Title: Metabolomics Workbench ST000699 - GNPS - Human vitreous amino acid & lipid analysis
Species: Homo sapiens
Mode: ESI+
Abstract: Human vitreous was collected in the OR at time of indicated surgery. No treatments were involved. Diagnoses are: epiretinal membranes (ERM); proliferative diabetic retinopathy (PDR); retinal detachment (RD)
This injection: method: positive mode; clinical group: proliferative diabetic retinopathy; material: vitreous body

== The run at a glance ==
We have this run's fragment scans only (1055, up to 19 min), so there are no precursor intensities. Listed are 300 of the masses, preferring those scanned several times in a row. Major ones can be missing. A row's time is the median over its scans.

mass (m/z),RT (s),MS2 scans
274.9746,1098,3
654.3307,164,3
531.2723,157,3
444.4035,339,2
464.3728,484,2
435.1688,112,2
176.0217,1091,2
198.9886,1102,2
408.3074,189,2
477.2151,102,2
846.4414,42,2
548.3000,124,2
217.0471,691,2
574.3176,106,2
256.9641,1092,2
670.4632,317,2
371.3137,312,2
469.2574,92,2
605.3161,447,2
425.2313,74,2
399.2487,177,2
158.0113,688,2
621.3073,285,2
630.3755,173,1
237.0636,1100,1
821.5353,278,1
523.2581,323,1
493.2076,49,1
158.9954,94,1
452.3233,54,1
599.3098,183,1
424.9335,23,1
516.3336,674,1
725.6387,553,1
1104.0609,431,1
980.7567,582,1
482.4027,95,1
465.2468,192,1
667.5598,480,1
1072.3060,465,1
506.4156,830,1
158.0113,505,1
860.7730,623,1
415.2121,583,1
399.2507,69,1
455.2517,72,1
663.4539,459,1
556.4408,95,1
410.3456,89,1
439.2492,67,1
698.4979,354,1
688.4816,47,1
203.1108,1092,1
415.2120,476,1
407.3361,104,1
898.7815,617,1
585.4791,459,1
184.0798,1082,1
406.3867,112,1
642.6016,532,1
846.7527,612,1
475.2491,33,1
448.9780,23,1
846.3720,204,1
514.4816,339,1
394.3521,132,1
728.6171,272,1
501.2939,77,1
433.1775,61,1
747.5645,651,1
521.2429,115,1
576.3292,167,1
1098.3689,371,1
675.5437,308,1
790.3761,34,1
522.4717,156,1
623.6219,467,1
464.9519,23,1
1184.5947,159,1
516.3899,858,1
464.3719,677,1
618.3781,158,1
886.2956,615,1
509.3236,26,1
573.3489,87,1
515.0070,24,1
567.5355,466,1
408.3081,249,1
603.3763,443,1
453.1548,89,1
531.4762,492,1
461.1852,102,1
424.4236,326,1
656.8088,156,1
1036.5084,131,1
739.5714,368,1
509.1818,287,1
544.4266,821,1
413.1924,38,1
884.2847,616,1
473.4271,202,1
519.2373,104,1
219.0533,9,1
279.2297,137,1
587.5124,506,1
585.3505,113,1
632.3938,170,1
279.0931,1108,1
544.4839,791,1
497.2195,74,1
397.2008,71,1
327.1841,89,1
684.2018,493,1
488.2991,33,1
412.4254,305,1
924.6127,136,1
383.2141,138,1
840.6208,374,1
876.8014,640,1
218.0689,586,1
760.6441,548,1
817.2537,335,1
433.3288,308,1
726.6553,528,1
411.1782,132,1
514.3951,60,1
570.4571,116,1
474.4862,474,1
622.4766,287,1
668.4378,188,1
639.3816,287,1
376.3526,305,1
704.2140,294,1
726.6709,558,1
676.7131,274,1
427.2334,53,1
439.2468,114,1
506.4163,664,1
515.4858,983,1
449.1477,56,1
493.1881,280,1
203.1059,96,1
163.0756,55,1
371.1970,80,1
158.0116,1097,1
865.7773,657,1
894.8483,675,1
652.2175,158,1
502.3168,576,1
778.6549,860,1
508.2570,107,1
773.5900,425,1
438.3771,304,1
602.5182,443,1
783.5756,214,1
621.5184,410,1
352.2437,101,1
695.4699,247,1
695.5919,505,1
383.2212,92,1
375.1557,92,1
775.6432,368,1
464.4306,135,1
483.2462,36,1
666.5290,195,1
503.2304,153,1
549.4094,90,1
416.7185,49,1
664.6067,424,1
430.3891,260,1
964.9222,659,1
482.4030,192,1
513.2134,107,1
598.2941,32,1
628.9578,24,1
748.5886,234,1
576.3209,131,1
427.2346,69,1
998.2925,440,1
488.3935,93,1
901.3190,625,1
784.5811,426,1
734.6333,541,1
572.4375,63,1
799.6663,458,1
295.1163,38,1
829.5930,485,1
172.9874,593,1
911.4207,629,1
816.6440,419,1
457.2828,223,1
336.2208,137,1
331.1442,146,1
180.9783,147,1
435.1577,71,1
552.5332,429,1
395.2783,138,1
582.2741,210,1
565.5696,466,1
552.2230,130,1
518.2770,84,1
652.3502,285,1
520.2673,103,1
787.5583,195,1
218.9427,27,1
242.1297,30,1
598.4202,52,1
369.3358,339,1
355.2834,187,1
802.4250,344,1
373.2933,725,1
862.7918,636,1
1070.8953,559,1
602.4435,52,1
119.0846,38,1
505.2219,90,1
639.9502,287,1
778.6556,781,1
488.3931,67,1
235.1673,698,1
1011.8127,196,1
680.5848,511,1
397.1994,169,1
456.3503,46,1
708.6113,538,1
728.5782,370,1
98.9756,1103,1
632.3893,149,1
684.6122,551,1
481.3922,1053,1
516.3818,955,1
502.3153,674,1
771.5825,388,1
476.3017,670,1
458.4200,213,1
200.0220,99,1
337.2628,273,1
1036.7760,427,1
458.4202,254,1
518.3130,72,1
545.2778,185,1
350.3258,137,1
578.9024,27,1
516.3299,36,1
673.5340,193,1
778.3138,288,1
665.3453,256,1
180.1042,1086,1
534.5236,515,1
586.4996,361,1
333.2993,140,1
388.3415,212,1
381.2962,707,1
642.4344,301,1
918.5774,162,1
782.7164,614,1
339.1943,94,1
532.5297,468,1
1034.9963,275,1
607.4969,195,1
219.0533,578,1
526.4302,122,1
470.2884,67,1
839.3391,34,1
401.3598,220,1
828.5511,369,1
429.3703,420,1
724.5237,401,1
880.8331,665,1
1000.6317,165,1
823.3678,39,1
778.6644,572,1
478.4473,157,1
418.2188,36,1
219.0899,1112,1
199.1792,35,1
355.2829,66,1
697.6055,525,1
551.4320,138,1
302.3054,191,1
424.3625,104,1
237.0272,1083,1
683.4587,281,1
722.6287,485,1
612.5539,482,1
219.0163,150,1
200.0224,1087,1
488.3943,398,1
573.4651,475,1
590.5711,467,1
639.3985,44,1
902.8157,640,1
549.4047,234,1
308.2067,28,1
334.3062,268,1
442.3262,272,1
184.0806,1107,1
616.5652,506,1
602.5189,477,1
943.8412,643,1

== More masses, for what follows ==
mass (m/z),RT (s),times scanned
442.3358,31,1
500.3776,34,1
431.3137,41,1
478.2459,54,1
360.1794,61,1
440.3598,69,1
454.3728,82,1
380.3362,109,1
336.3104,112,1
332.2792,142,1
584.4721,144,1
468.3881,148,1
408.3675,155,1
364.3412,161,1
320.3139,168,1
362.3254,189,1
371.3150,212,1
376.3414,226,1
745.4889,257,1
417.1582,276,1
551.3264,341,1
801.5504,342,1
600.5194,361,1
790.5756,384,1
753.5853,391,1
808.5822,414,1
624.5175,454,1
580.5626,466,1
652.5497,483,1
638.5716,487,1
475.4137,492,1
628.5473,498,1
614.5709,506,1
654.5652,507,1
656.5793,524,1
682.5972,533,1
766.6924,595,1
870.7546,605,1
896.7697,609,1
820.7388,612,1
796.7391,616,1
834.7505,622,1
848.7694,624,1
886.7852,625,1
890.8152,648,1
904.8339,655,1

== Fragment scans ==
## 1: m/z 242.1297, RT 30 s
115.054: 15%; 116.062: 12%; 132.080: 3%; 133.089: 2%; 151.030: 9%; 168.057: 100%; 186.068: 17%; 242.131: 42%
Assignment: Neutral formula C13H20ClNO ([M+H]+); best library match threo-Dihydrobupropion, SMILES CC(NC(C)(C)C)C(O)c1cccc(Cl)c1.
Annotated peaks:
- 115.054 = C9H7+
- 116.062 = C9H8+•
- 132.080 = C9H10N+
- 168.057 = C9H11ClN+ loss of C4H10O
- 186.068 = C9H13ClNO+ (piece *NC(C)C(O)c1cccc(Cl)c1)
- 242.131 = C13H21ClNO+ (precursor)

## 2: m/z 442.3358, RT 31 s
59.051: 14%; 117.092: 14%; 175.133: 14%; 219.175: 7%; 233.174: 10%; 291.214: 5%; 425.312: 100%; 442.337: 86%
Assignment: Likely PPG (7), CC(O)COC(C)COC(C)COC(C)COC(C)COC(C)COC(C)CO or a close isomer (C21H44O8, [M+NH4]+). Class: Organooxygen compounds.
Annotated peaks:
- 117.092 = C6H13O2+
- 175.133 = C9H19O3+
- 219.175 = C15H23O+
- 233.174 = C12H25O4+
- 425.312 = C21H45O8+ loss of NH3
- 442.337 = C21H48NO8+ (precursor)
Chance of each structure for C21H44O8 [M+NH4]+:
- PPG (7), CC(O)COC(C)COC(C)COC(C)COC(C)COC(C)COC(C)CO: 41%
- CC(O)COCC(C)OCC(C)OCC(C)OCC(C)OCC(C)OCC(C)O: 7%
- OCCCOCCCOCCCOCCCOCCCOCCCOCCCO: 6%
- not listed: 46%

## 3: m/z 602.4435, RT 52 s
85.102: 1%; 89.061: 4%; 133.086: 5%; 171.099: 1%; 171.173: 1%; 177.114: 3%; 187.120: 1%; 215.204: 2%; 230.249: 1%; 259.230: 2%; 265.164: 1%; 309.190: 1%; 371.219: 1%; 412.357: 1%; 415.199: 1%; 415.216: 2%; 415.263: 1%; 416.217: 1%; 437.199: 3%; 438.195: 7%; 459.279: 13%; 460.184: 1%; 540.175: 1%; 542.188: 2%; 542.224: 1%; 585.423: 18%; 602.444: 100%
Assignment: [M+NH4]+ of C29H60O11; best candidate, uncertain: CCCCCCCCCOCCOCCOCCOCCOCCOCCOCCOCCOCCOCCO.
Annotated peaks:
- 89.061 = C4H9O2+
- 133.086 = C6H13O3+
- 177.114 = C11H15NO+•
- 259.230 = C18H29N+•
- 265.164 = C12H25O6+
- 459.279 = C20H43O11+ loss of C9H21N
- 585.423 = C29H61O11+ loss of NH3
- 602.444 = C29H64NO11+ (precursor)
Chance of each structure for C29H60O11 [M+NH4]+:
- CCCCCCCCCOCCOCCOCCOCCOCCOCCOCCOCCOCCOCCO: 53%
- not listed: 47%

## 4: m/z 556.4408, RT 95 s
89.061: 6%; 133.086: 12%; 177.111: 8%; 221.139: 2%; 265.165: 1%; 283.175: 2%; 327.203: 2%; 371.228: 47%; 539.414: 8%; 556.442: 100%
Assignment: Likely Octaethylene glycol monododecyl ether, CCCCCCCCCCCCOCCOCCOCCOCCOCCOCCOCCOCCO or a close isomer (C28H58O9, [M+NH4]+). Class: Organooxygen compounds.
Annotated peaks:
- 89.061 = C4H9O2+
- 133.086 = C6H13O3+
- 177.111 = C8H17O4+
- 221.139 = C10H21O5+
- 327.203 = C14H31O8+
- 371.228 = C16H35O9+ loss of C12H27N
- 539.414 = C28H59O9+ loss of NH3
- 556.442 = C28H62NO9+ (precursor)

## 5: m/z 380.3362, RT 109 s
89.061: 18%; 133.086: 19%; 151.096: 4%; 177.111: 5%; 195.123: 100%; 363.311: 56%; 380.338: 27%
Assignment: Likely 3,6,9,12-Tetraoxatetracosan-1-ol, CCCCCCCCCCCCOCCOCCOCCOCCO or a close isomer (C20H42O5, [M+NH4]+). Class: Organooxygen compounds.
Annotated peaks:
- 151.096 = C6H15O4+
- 195.123 = C8H19O5+ loss of C12H27N
- 363.311 = C20H43O5+ loss of NH3
- 380.338 = C20H46NO5+ (precursor)

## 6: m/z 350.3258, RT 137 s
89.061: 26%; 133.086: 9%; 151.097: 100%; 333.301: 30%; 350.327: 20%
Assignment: [M+NH4]+ of C19H40O4; a weak lead is 2-[2-(2-tridecoxyethoxy)ethoxy]ethanol, CCCCCCCCCCCCCOCCOCCOCCO or something close to it. Class: Organooxygen compounds.
Annotated peaks:
- 151.097 = C6H15O4+ loss of C13H29N
- 333.301 = C19H41O4+ loss of NH3
- 350.327 = C19H44NO4+ (precursor)

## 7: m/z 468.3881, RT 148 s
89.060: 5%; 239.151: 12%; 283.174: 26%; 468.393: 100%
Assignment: [M+NH4]+ of C24H50O7; a weak lead is Hexaethylene glycol monododecyl ether, CCCCCCCCCCCCOCCOCCOCCOCCOCCOCCO or something close to it.
Annotated peaks:
- 283.174 = C12H27O7+ loss of C12H27N
- 468.393 = C24H54NO7+ (precursor)
Chance of each structure for C24H50O7 [M+NH4]+:
- Hexaethylene glycol monododecyl ether, CCCCCCCCCCCCOCCOCCOCCOCCOCCOCCO: 38%
- CC(C)CC(C)CC(CC(C)C)OCCOCCOCCOCCOCCOCCO: 7%
- CCCCCCCC(CCCC)OCCOCCOCCOCCOCCOCCO: 5%
- CC(C)CC(C)CC(OCCOCCOCCOCCOCCOCCO)C(C)(C)C: 4%
- not listed: 46%

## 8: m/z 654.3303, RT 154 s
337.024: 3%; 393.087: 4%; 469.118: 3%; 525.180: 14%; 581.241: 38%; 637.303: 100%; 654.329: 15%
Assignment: [M+NH4]+ of C33H50O8P2; best candidate, uncertain: CC(C)(C)c1ccc(OP2(=O)OCC3(CO2)COP(=O)(Oc2ccc(C(C)(C)C)cc2C(C)(C)C)OC3)c(C(C)(C)C)c1.
Annotated peaks:
- 393.087 = C15H23O8P2+
- 525.180 = C25H35O8P2+ loss of C8H19N
- 581.241 = C29H43O8P2+ loss of C4H11N
- 637.303 = C33H51O8P2+ loss of NH3
- 654.329 = C33H54NO8P2+ (precursor)
Chance of each structure for C33H50O8P2 [M+NH4]+:
- CC(C)(C)c1ccc(OP2(=O)OCC3(CO2)COP(=O)(Oc2ccc(C(C)(C)C)cc2C(C)(C)C)OC3)c(C(C)(C)C)c1: 63%
- not listed: 37%

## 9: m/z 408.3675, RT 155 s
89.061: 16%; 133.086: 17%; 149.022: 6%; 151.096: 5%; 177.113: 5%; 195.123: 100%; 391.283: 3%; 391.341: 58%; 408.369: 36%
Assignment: [M+NH4]+ of C22H46O5; a weak lead is 2-[2-[2-(2-tetradecoxyethoxy)ethoxy]ethoxy]ethanol, CCCCCCCCCCCCCCOCCOCCOCCOCCO or something close to it. Class: Organooxygen compounds.
Annotated peaks:
- 151.096 = C6H15O4+
- 195.123 = C8H19O5+
- 391.341 = C22H47O5+ loss of NH3
- 408.369 = C22H50NO5+ (precursor)

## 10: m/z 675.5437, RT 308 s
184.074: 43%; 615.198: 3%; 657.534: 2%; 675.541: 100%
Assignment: sphingomyelin; SM 32:1;O2; C37H75N2O6P; [M+H]+. Sum composition; the individual chains are not resolved.
Annotated peaks:
- 184.074 = C5H15NO4P+
- 657.534 = C37H74N2O5P+ loss of H2O
- 675.541 = C37H76N2O6P+ (precursor)

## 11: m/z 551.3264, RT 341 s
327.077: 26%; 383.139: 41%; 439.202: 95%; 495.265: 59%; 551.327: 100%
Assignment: [M+H]+ of C34H47O4P; best candidate, uncertain: bis(2,4-ditert-butylphenyl) phenyl phosphate, CC(C)(C)c1ccc(OP(=O)(Oc2ccccc2)Oc2ccc(C(C)(C)C)cc2C(C)(C)C)c(C(C)(C)C)c1. Class: Organic phosphoric acids and derivatives.
Annotated peaks:
- 327.077 = C18H16O4P+
- 383.139 = C22H24O4P+ loss of C12H24
- 439.202 = C26H32O4P+ loss of C8H16
- 495.265 = C30H40O4P+ loss of C4H8
- 551.327 = C34H48O4P+ (precursor)
Chance of each structure for C34H47O4P [M+H]+:
- bis(2,4-ditert-butylphenyl) phenyl phosphate, CC(C)(C)c1ccc(OP(=O)(Oc2ccccc2)Oc2ccc(C(C)(C)C)cc2C(C)(C)C)c(C(C)(C)C)c1: 55%
- not listed: 45%

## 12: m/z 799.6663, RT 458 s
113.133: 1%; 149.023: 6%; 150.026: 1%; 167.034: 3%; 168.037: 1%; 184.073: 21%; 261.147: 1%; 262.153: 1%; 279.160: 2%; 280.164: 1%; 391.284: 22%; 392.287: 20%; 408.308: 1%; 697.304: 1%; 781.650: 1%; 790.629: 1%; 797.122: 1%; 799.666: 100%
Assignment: Fragments are those of a sphingomyelin. Mass fits SM 41:2;O2, C46H91N2O6P, as [M+H]+. Only the total of carbons and double bonds is known.
Annotated peaks:
- 149.023 = C8H5O3+
- 184.073 = C5H15NO4P+
- 261.147 = C16H21O3+
- 799.666 = C46H92N2O6P+ (precursor)

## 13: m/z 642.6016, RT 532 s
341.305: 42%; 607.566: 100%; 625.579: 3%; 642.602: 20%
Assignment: Lipid: DG 18:0_18:0 (C39H76O5, [M+NH4]+). The spectrum gives chain length, not branching or attachment site.
Annotated peaks:
- 341.305 = C21H41O3+
- 607.566 = C39H75O4+ loss of H2O + NH3
- 642.602 = C39H80NO5+ (precursor)

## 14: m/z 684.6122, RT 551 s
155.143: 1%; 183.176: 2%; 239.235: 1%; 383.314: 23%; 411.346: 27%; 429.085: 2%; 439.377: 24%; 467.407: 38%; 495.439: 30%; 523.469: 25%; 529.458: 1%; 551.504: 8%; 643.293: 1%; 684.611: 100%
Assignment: [M+NH4]+ of TG 38:0, C41H78O6 (rule-based lipid annotation). Only the total of carbons and double bonds is known.
Annotated peaks:
- 183.176 = C12H23O+
- 383.314 = C23H43O4+
- 411.346 = C25H47O4+
- 439.377 = C27H51O4+
- 467.407 = C29H55O4+
- 495.439 = C31H59O4+ loss of C10H23NO2
- 523.469 = C33H63O4+ loss of C8H19NO2
- 551.504 = C35H67O4+ loss of C6H15NO2
- 684.611 = C41H82NO6+ (precursor)

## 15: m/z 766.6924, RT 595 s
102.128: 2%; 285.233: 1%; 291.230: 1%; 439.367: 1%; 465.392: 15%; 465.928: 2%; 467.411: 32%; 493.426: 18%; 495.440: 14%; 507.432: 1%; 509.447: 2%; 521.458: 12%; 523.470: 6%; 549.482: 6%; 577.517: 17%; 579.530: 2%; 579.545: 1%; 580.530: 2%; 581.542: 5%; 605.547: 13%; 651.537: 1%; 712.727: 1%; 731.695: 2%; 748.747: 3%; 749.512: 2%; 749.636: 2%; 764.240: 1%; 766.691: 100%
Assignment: Lipid: TG 44:1 (C47H88O6, [M+NH4]+). Only the total of carbons and double bonds is known.
Annotated peaks:
- 102.128 = C6H16N+
- 465.392 = C29H53O4+
- 467.411 = C29H55O4+
- 493.426 = C31H57O4+
- 495.440 = C31H59O4+
- 521.458 = C33H61O4+
- 523.470 = C33H63O4+
- 577.517 = C37H69O4+ loss of C10H23NO2
- 580.530 = C36H70NO4+ loss of C11H22O2
- 605.547 = C39H73O4+ loss of C8H19NO2
- 766.691 = C47H92NO6+ (precursor)

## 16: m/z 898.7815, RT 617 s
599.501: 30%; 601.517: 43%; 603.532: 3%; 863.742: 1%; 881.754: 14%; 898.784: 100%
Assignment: triacylglycerol; TG 54:5; C57H100O6; [M+NH4]+. Only the total of carbons and double bonds is known.
Annotated peaks:
- 599.501 = C39H67O4+
- 601.517 = C39H69O4+
- 603.532 = C39H71O4+
- 881.754 = C57H101O6+ loss of NH3
- 898.784 = C57H104NO6+ (precursor)

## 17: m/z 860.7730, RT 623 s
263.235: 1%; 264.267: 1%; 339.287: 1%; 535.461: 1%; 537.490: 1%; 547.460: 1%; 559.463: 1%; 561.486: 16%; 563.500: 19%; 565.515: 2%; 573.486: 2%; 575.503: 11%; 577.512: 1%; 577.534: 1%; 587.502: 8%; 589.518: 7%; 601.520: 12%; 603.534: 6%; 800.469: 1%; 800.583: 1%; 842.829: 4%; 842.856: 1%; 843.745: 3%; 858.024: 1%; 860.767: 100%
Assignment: triacylglycerol; TG 51:3; C54H98O6; [M+NH4]+.
Annotated peaks:
- 561.486 = C36H65O4+
- 573.486 = C37H65O4+
- 575.503 = C37H67O4+
- 587.502 = C38H67O4+
- 589.518 = C38H69O4+
- 601.520 = C39H69O4+
- 603.534 = C39H71O4+
- 843.745 = C54H99O6+ loss of NH3
- 860.767 = C54H102NO6+ (precursor)

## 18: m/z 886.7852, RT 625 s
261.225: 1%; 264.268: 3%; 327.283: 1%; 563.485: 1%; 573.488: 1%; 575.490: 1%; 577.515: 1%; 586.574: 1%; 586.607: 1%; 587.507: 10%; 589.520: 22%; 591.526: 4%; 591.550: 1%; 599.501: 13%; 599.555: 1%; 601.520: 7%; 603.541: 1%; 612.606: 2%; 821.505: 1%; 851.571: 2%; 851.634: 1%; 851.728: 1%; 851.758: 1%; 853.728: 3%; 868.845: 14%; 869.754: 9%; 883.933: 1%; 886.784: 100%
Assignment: [M+NH4]+ of TG 53:4, C56H100O6 (rule-based lipid annotation).
Annotated peaks:
- 264.268 = C18H34N+
- 573.488 = C37H65O4+
- 577.515 = C37H69O4+
- 586.574 = C36H76NO4+
- 587.507 = C38H67O4+
- 589.520 = C38H69O4+
- 599.501 = C39H67O4+
- 601.520 = C39H69O4+
- 612.606 = C42H78NO+
- 869.754 = C56H101O6+ loss of NH3
- 886.784 = C56H104NO6+ (precursor)

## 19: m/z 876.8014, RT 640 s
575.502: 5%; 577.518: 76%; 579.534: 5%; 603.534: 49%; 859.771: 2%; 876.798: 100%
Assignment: triacylglycerol; TG 52:2; C55H102O6; [M+NH4]+.
Annotated peaks:
- 575.502 = C37H67O4+
- 577.518 = C37H69O4+
- 579.534 = C37H71O4+
- 603.534 = C39H71O4+
- 876.798 = C55H106NO6+ (precursor)

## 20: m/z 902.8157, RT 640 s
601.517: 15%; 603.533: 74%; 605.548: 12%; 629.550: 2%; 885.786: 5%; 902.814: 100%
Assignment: triacylglycerol; TG 54:3; C57H104O6; [M+NH4]+. Sum composition; the individual chains are not resolved.
Annotated peaks:
- 601.517 = C39H69O4+
- 603.533 = C39H71O4+
- 605.548 = C39H73O4+
- 885.786 = C57H105O6+ loss of NH3
- 902.814 = C57H108NO6+ (precursor)

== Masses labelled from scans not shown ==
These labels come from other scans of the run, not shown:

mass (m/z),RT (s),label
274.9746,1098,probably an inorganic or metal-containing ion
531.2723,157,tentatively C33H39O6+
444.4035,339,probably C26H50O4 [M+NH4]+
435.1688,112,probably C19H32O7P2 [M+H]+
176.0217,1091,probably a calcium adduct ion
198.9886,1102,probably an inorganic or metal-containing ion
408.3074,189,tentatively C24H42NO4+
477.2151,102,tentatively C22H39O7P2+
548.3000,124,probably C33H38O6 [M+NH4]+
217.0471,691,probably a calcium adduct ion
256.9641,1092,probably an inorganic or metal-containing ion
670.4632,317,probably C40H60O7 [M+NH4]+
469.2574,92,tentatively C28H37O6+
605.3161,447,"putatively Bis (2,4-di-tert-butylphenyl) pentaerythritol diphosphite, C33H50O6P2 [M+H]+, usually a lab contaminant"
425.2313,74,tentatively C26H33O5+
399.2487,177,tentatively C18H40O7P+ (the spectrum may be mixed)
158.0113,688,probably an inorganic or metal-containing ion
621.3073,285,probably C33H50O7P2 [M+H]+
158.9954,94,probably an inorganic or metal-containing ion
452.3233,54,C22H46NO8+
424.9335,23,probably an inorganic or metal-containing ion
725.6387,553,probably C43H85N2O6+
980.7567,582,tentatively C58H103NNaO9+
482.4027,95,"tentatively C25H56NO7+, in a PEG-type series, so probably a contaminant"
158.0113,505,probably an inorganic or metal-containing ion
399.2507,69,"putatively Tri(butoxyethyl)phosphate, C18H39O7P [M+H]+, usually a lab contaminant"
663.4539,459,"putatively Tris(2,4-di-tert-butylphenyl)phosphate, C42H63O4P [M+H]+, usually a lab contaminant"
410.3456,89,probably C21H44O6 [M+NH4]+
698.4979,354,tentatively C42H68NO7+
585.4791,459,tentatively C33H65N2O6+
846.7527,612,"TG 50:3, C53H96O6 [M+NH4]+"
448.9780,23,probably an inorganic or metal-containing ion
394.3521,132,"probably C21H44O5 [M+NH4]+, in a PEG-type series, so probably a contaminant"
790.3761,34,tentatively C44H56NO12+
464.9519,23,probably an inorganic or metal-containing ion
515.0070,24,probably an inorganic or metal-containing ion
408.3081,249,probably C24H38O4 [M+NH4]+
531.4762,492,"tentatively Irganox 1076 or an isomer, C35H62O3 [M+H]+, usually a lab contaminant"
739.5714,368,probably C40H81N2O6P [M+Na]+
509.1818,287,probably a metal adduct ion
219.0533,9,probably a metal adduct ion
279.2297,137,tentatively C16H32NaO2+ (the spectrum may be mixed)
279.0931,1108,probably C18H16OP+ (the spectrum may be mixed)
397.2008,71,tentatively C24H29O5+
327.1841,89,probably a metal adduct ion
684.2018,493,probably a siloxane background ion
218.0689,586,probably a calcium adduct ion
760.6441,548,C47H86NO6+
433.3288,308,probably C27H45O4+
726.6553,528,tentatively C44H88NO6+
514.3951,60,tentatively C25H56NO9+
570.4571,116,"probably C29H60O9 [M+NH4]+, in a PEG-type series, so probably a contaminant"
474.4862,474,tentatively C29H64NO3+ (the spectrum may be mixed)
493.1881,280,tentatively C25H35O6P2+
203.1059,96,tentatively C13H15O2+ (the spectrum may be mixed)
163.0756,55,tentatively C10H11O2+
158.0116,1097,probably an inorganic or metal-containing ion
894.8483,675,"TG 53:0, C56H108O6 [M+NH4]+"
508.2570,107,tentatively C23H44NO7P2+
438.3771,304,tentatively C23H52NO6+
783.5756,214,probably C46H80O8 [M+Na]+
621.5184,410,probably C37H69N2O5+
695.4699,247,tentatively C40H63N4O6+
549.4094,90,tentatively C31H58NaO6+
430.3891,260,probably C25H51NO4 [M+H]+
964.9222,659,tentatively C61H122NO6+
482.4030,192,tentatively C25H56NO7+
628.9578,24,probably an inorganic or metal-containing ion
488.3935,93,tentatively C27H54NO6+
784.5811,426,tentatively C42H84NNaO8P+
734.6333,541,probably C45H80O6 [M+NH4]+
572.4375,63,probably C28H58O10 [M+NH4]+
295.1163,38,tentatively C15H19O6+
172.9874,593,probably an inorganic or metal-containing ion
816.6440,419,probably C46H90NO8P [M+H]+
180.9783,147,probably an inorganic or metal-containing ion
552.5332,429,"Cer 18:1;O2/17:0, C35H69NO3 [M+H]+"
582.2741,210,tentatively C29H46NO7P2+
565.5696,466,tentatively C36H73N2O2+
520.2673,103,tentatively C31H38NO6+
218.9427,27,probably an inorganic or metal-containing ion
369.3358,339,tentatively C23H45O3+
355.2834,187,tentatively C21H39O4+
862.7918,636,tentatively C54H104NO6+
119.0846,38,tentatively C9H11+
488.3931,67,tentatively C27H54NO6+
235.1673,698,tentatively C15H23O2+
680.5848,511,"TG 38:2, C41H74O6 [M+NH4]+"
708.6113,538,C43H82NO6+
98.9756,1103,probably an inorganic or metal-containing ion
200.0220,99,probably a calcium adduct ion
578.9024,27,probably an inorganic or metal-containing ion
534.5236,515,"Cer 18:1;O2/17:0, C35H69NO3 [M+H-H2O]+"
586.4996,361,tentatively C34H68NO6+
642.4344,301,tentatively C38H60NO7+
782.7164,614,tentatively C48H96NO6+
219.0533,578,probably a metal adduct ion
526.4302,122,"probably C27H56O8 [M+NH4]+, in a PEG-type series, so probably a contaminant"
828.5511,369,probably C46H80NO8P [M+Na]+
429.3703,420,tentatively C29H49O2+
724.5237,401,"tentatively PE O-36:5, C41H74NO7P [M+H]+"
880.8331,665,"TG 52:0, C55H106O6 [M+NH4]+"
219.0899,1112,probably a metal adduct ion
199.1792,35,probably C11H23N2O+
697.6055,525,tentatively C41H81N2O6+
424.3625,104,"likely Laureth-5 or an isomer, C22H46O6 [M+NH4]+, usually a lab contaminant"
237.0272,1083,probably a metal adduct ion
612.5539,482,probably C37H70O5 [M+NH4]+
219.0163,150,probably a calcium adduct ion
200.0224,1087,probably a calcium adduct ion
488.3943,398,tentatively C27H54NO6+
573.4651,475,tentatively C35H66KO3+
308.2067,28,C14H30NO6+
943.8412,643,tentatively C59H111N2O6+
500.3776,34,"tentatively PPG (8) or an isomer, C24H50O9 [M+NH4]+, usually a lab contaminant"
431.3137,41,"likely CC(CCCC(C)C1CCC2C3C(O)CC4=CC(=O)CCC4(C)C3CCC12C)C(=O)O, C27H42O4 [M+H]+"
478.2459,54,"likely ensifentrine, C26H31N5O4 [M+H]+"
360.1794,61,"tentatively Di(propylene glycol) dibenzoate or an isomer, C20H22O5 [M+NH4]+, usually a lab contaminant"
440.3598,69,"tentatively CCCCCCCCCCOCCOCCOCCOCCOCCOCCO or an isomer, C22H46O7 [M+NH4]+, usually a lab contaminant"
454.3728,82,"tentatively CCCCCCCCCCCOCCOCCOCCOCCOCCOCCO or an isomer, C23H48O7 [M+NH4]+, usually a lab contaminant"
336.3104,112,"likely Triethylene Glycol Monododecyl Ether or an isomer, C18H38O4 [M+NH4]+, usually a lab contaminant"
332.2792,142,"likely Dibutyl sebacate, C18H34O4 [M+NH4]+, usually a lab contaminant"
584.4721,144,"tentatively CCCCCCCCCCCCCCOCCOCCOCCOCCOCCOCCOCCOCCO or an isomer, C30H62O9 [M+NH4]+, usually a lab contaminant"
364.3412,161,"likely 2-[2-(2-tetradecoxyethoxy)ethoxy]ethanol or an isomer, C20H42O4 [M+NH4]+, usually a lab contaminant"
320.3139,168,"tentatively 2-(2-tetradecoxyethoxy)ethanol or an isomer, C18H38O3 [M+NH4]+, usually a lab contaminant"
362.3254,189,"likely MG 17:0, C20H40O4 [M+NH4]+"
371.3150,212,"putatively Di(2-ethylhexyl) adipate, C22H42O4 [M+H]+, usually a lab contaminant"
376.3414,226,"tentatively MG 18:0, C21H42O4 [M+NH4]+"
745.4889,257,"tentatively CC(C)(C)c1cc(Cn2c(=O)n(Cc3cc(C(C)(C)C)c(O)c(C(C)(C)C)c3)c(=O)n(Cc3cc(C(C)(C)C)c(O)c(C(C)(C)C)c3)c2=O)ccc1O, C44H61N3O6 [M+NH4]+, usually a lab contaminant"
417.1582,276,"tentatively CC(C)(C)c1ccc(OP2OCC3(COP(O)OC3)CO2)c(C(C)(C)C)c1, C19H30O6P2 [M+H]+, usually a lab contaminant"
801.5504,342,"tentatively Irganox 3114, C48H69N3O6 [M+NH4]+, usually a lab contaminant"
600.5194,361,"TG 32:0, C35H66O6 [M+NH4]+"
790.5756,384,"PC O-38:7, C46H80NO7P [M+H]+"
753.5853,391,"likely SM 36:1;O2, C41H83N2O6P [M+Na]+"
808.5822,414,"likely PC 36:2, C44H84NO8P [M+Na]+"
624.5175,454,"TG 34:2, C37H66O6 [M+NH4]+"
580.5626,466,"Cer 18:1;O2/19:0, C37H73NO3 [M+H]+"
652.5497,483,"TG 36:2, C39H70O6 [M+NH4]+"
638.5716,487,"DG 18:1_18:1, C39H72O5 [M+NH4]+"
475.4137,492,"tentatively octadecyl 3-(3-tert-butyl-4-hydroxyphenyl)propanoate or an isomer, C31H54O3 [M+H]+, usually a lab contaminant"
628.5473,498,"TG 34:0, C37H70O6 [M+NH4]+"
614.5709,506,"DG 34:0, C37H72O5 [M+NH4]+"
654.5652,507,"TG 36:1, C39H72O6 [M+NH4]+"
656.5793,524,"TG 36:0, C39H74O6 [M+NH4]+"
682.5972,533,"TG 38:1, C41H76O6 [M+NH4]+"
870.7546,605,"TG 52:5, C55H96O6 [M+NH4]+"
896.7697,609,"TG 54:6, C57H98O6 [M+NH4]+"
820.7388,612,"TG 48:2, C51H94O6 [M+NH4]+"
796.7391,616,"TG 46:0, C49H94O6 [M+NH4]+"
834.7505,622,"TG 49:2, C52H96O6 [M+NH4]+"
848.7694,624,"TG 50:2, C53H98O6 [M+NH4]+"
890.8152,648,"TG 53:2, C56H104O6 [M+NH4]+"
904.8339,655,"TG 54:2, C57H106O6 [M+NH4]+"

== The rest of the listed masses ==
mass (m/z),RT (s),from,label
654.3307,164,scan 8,"tentatively CC(C)(C)c1ccc(OP2(=O)OCC3(CO2)COP(=O)(Oc2ccc(C(C)(C)C)cc2C(C)(C)C)OC3)c(C(C)(C)C)c1, C33H50O8P2 [M+NH4]+, usually a lab contaminant"
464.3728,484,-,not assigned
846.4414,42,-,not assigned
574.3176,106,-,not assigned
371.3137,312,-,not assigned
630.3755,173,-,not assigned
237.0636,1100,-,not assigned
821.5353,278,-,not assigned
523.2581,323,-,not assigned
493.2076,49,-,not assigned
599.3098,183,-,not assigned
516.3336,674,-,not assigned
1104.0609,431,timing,probably [2M+H]+ of the molecule that gives 552.5332 (Cer 18:1;O2/17:0)
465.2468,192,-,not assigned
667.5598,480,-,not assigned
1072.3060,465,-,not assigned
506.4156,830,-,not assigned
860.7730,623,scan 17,"TG 51:3, C54H98O6 [M+NH4]+"
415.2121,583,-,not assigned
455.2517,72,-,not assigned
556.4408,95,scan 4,"likely Octaethylene glycol monododecyl ether or an isomer, C28H58O9 [M+NH4]+, usually a lab contaminant"
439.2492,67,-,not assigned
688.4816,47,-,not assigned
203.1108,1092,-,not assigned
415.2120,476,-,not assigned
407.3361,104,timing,"probably [M+H]+ of the molecule that gives 424.3625 (likely Laureth-5 or an isomer), usually a lab contaminant"
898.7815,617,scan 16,"TG 54:5, C57H100O6 [M+NH4]+"
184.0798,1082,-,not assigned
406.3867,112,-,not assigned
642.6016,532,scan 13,"DG 18:0_18:0, C39H76O5 [M+NH4]+"
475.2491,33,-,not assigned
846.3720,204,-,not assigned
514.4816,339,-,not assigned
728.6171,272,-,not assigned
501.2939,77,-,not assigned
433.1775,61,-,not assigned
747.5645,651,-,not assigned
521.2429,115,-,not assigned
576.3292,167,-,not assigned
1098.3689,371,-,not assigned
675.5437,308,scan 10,"SM 32:1;O2, C37H75N2O6P [M+H]+"
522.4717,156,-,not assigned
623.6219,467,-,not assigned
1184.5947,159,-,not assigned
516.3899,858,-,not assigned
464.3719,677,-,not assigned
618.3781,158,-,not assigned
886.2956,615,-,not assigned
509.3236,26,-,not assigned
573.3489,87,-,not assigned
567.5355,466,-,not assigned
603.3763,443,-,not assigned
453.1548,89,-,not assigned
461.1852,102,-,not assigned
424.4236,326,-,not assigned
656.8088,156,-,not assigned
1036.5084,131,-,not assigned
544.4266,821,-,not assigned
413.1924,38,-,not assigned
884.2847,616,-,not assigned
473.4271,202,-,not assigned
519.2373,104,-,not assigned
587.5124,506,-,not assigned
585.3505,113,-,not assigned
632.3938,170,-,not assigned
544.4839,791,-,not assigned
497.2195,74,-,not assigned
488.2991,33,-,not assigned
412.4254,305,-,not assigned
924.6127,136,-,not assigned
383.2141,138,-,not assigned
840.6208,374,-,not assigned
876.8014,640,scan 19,"TG 52:2, C55H102O6 [M+NH4]+"
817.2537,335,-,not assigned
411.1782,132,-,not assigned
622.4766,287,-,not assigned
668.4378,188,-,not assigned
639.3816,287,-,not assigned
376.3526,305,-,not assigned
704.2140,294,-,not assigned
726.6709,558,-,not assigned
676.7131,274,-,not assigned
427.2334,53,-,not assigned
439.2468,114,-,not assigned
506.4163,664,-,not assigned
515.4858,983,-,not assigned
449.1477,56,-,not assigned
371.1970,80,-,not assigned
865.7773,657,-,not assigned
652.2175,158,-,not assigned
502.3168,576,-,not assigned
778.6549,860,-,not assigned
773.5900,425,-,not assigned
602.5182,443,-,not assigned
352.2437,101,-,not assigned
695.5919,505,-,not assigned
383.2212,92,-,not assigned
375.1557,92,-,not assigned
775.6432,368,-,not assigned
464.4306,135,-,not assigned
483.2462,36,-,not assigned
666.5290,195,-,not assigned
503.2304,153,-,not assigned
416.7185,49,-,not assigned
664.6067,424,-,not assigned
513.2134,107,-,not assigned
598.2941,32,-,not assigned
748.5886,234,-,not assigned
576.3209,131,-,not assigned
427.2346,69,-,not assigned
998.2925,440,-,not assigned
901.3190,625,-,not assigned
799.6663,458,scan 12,"SM 41:2;O2, C46H91N2O6P [M+H]+"
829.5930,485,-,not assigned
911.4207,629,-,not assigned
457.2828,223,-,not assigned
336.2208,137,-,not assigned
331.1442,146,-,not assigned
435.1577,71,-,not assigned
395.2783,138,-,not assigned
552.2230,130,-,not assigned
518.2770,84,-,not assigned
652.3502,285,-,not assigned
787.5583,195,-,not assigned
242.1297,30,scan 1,"putatively threo-Dihydrobupropion, C13H20ClNO [M+H]+"
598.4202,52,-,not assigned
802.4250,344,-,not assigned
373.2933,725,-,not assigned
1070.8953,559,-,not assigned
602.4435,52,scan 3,"tentatively CCCCCCCCCOCCOCCOCCOCCOCCOCCOCCOCCOCCOCCO, C29H60O11 [M+NH4]+, usually a lab contaminant"
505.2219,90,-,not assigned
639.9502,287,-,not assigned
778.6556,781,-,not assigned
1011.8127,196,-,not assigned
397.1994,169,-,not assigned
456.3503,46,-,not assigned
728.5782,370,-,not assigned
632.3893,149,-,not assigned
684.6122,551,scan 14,"TG 38:0, C41H78O6 [M+NH4]+"
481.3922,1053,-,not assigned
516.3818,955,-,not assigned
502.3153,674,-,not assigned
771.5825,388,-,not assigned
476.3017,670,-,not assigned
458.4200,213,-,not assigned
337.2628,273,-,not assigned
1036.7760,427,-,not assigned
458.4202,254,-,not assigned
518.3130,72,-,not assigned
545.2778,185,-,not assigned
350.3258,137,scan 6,"tentatively 2-[2-(2-tridecoxyethoxy)ethoxy]ethanol or an isomer, C19H40O4 [M+NH4]+, usually a lab contaminant"
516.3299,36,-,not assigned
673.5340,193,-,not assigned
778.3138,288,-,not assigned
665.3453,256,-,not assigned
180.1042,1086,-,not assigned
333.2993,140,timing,"probably [M+H]+ of the molecule that gives 350.3258 (tentatively 2-[2-(2-tridecoxyethoxy)ethoxy]ethanol or an isomer), usually a lab contaminant"
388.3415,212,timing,"probably [M+NH4]+ of the molecule that gives 371.3150 (putatively Di(2-ethylhexyl) adipate), usually a lab contaminant"
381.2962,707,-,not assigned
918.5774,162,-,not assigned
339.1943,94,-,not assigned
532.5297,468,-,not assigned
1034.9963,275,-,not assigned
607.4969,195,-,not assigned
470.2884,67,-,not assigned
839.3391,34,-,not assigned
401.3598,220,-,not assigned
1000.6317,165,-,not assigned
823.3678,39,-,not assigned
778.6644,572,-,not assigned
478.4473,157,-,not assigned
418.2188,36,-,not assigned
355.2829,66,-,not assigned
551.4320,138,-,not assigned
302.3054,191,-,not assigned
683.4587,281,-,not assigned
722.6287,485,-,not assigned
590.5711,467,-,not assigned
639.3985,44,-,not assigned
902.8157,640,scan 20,"TG 54:3, C57H104O6 [M+NH4]+"
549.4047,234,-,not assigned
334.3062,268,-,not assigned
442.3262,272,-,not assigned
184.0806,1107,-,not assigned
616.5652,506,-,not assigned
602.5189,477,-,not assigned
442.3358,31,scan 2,"likely PPG (7) or an isomer, C21H44O8 [M+NH4]+, usually a lab contaminant"
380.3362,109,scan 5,"likely 3,6,9,12-Tetraoxatetracosan-1-ol or an isomer, C20H42O5 [M+NH4]+, usually a lab contaminant"
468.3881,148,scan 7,"tentatively Hexaethylene glycol monododecyl ether or an isomer, C24H50O7 [M+NH4]+, usually a lab contaminant"
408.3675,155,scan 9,"tentatively 2-[2-[2-(2-tetradecoxyethoxy)ethoxy]ethoxy]ethanol or an isomer, C22H46O5 [M+NH4]+, usually a lab contaminant"
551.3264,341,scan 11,"tentatively bis(2,4-ditert-butylphenyl) phenyl phosphate, C34H47O4P [M+H]+, usually a lab contaminant"
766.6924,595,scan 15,"TG 44:1, C47H88O6 [M+NH4]+"
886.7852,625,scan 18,"TG 53:4, C56H100O6 [M+NH4]+"

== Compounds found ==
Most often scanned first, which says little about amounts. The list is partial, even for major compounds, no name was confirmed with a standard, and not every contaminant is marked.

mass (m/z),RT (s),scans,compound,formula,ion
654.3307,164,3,"tentatively CC(C)(C)c1ccc(OP2(=O)OCC3(CO2)COP(=O)(Oc2ccc(C(C)(C)C)cc2C(C)(C)C)OC3)c(C(C)(C)C)c1, usually a lab contaminant",C33H50O8P2,[M+NH4]+
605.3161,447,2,"putatively Bis (2,4-di-tert-butylphenyl) pentaerythritol diphosphite, usually a lab contaminant",C33H50O6P2,[M+H]+
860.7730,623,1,TG 51:3,C54H98O6,[M+NH4]+
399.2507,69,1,"putatively Tri(butoxyethyl)phosphate, usually a lab contaminant",C18H39O7P,[M+H]+
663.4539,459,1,"putatively Tris(2,4-di-tert-butylphenyl)phosphate, usually a lab contaminant",C42H63O4P,[M+H]+
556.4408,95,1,"likely Octaethylene glycol monododecyl ether or an isomer, usually a lab contaminant",C28H58O9,[M+NH4]+
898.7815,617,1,TG 54:5,C57H100O6,[M+NH4]+
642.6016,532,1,DG 18:0_18:0,C39H76O5,[M+NH4]+
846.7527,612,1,TG 50:3,C53H96O6,[M+NH4]+
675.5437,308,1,SM 32:1;O2,C37H75N2O6P,[M+H]+
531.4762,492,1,"tentatively Irganox 1076 or an isomer, usually a lab contaminant",C35H62O3,[M+H]+
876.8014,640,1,TG 52:2,C55H102O6,[M+NH4]+
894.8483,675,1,TG 53:0,C56H108O6,[M+NH4]+
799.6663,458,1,SM 41:2;O2,C46H91N2O6P,[M+H]+
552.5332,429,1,Cer 18:1;O2/17:0,C35H69NO3,[M+H]+
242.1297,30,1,putatively threo-Dihydrobupropion,C13H20ClNO,[M+H]+
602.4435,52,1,"tentatively CCCCCCCCCOCCOCCOCCOCCOCCOCCOCCOCCOCCOCCO, usually a lab contaminant",C29H60O11,[M+NH4]+
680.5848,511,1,TG 38:2,C41H74O6,[M+NH4]+
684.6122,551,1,TG 38:0,C41H78O6,[M+NH4]+
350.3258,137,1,"tentatively 2-[2-(2-tridecoxyethoxy)ethoxy]ethanol or an isomer, usually a lab contaminant",C19H40O4,[M+NH4]+
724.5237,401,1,tentatively PE O-36:5,C41H74NO7P,[M+H]+
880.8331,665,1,TG 52:0,C55H106O6,[M+NH4]+
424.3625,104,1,"likely Laureth-5 or an isomer, usually a lab contaminant",C22H46O6,[M+NH4]+
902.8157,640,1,TG 54:3,C57H104O6,[M+NH4]+
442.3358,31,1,"likely PPG (7) or an isomer, usually a lab contaminant",C21H44O8,[M+NH4]+
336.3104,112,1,"likely Triethylene Glycol Monododecyl Ether or an isomer, usually a lab contaminant",C18H38O4,[M+NH4]+
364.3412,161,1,"likely 2-[2-(2-tetradecoxyethoxy)ethoxy]ethanol or an isomer, usually a lab contaminant",C20H42O4,[M+NH4]+
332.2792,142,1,"likely Dibutyl sebacate, usually a lab contaminant",C18H34O4,[M+NH4]+
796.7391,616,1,TG 46:0,C49H94O6,[M+NH4]+
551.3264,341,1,"tentatively bis(2,4-ditert-butylphenyl) phenyl phosphate, usually a lab contaminant",C34H47O4P,[M+H]+
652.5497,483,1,TG 36:2,C39H70O6,[M+NH4]+
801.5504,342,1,"tentatively Irganox 3114, usually a lab contaminant",C48H69N3O6,[M+NH4]+
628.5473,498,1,TG 34:0,C37H70O6,[M+NH4]+
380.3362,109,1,"likely 3,6,9,12-Tetraoxatetracosan-1-ol or an isomer, usually a lab contaminant",C20H42O5,[M+NH4]+
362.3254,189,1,likely MG 17:0,C20H40O4,[M+NH4]+
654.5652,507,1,TG 36:1,C39H72O6,[M+NH4]+
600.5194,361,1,TG 32:0,C35H66O6,[M+NH4]+
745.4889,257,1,"tentatively CC(C)(C)c1cc(Cn2c(=O)n(Cc3cc(C(C)(C)C)c(O)c(C(C)(C)C)c3)c(=O)n(Cc3cc(C(C)(C)C)c(O)c(C(C)(C)C)c3)c2=O)ccc1O, usually a lab contaminant",C44H61N3O6,[M+NH4]+
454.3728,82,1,"tentatively CCCCCCCCCCCOCCOCCOCCOCCOCCOCCO or an isomer, usually a lab contaminant",C23H48O7,[M+NH4]+
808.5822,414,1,likely PC 36:2,C44H84NO8P,[M+Na]+
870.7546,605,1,TG 52:5,C55H96O6,[M+NH4]+
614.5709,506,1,DG 34:0,C37H72O5,[M+NH4]+
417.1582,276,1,"tentatively CC(C)(C)c1ccc(OP2OCC3(COP(O)OC3)CO2)c(C(C)(C)C)c1, usually a lab contaminant",C19H30O6P2,[M+H]+
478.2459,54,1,likely ensifentrine,C26H31N5O4,[M+H]+
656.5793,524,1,TG 36:0,C39H74O6,[M+NH4]+
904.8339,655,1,TG 54:2,C57H106O6,[M+NH4]+
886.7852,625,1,TG 53:4,C56H100O6,[M+NH4]+
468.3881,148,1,"tentatively Hexaethylene glycol monododecyl ether or an isomer, usually a lab contaminant",C24H50O7,[M+NH4]+
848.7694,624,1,TG 50:2,C53H98O6,[M+NH4]+
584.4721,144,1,"tentatively CCCCCCCCCCCCCCOCCOCCOCCOCCOCCOCCOCCOCCO or an isomer, usually a lab contaminant",C30H62O9,[M+NH4]+
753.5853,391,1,likely SM 36:1;O2,C41H83N2O6P,[M+Na]+
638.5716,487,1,DG 18:1_18:1,C39H72O5,[M+NH4]+
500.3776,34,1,"tentatively PPG (8) or an isomer, usually a lab contaminant",C24H50O9,[M+NH4]+
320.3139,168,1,"tentatively 2-(2-tetradecoxyethoxy)ethanol or an isomer, usually a lab contaminant",C18H38O3,[M+NH4]+
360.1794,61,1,"tentatively Di(propylene glycol) dibenzoate or an isomer, usually a lab contaminant",C20H22O5,[M+NH4]+
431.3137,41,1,likely CC(CCCC(C)C1CCC2C3C(O)CC4=CC(=O)CCC4(C)C3CCC12C)C(=O)O,C27H42O4,[M+H]+
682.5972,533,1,TG 38:1,C41H76O6,[M+NH4]+
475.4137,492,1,"tentatively octadecyl 3-(3-tert-butyl-4-hydroxyphenyl)propanoate or an isomer, usually a lab contaminant",C31H54O3,[M+H]+
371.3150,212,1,"putatively Di(2-ethylhexyl) adipate, usually a lab contaminant",C22H42O4,[M+H]+
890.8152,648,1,TG 53:2,C56H104O6,[M+NH4]+
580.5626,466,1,Cer 18:1;O2/19:0,C37H73NO3,[M+H]+
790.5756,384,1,PC O-38:7,C46H80NO7P,[M+H]+
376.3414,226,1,tentatively MG 18:0,C21H42O4,[M+NH4]+
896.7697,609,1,TG 54:6,C57H98O6,[M+NH4]+
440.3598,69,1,"tentatively CCCCCCCCCCOCCOCCOCCOCCOCCOCCO or an isomer, usually a lab contaminant",C22H46O7,[M+NH4]+
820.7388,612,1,TG 48:2,C51H94O6,[M+NH4]+
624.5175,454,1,TG 34:2,C37H66O6,[M+NH4]+
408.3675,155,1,"tentatively 2-[2-[2-(2-tetradecoxyethoxy)ethoxy]ethoxy]ethanol or an isomer, usually a lab contaminant",C22H46O5,[M+NH4]+
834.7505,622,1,TG 49:2,C52H96O6,[M+NH4]+
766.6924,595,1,TG 44:1,C47H88O6,[M+NH4]+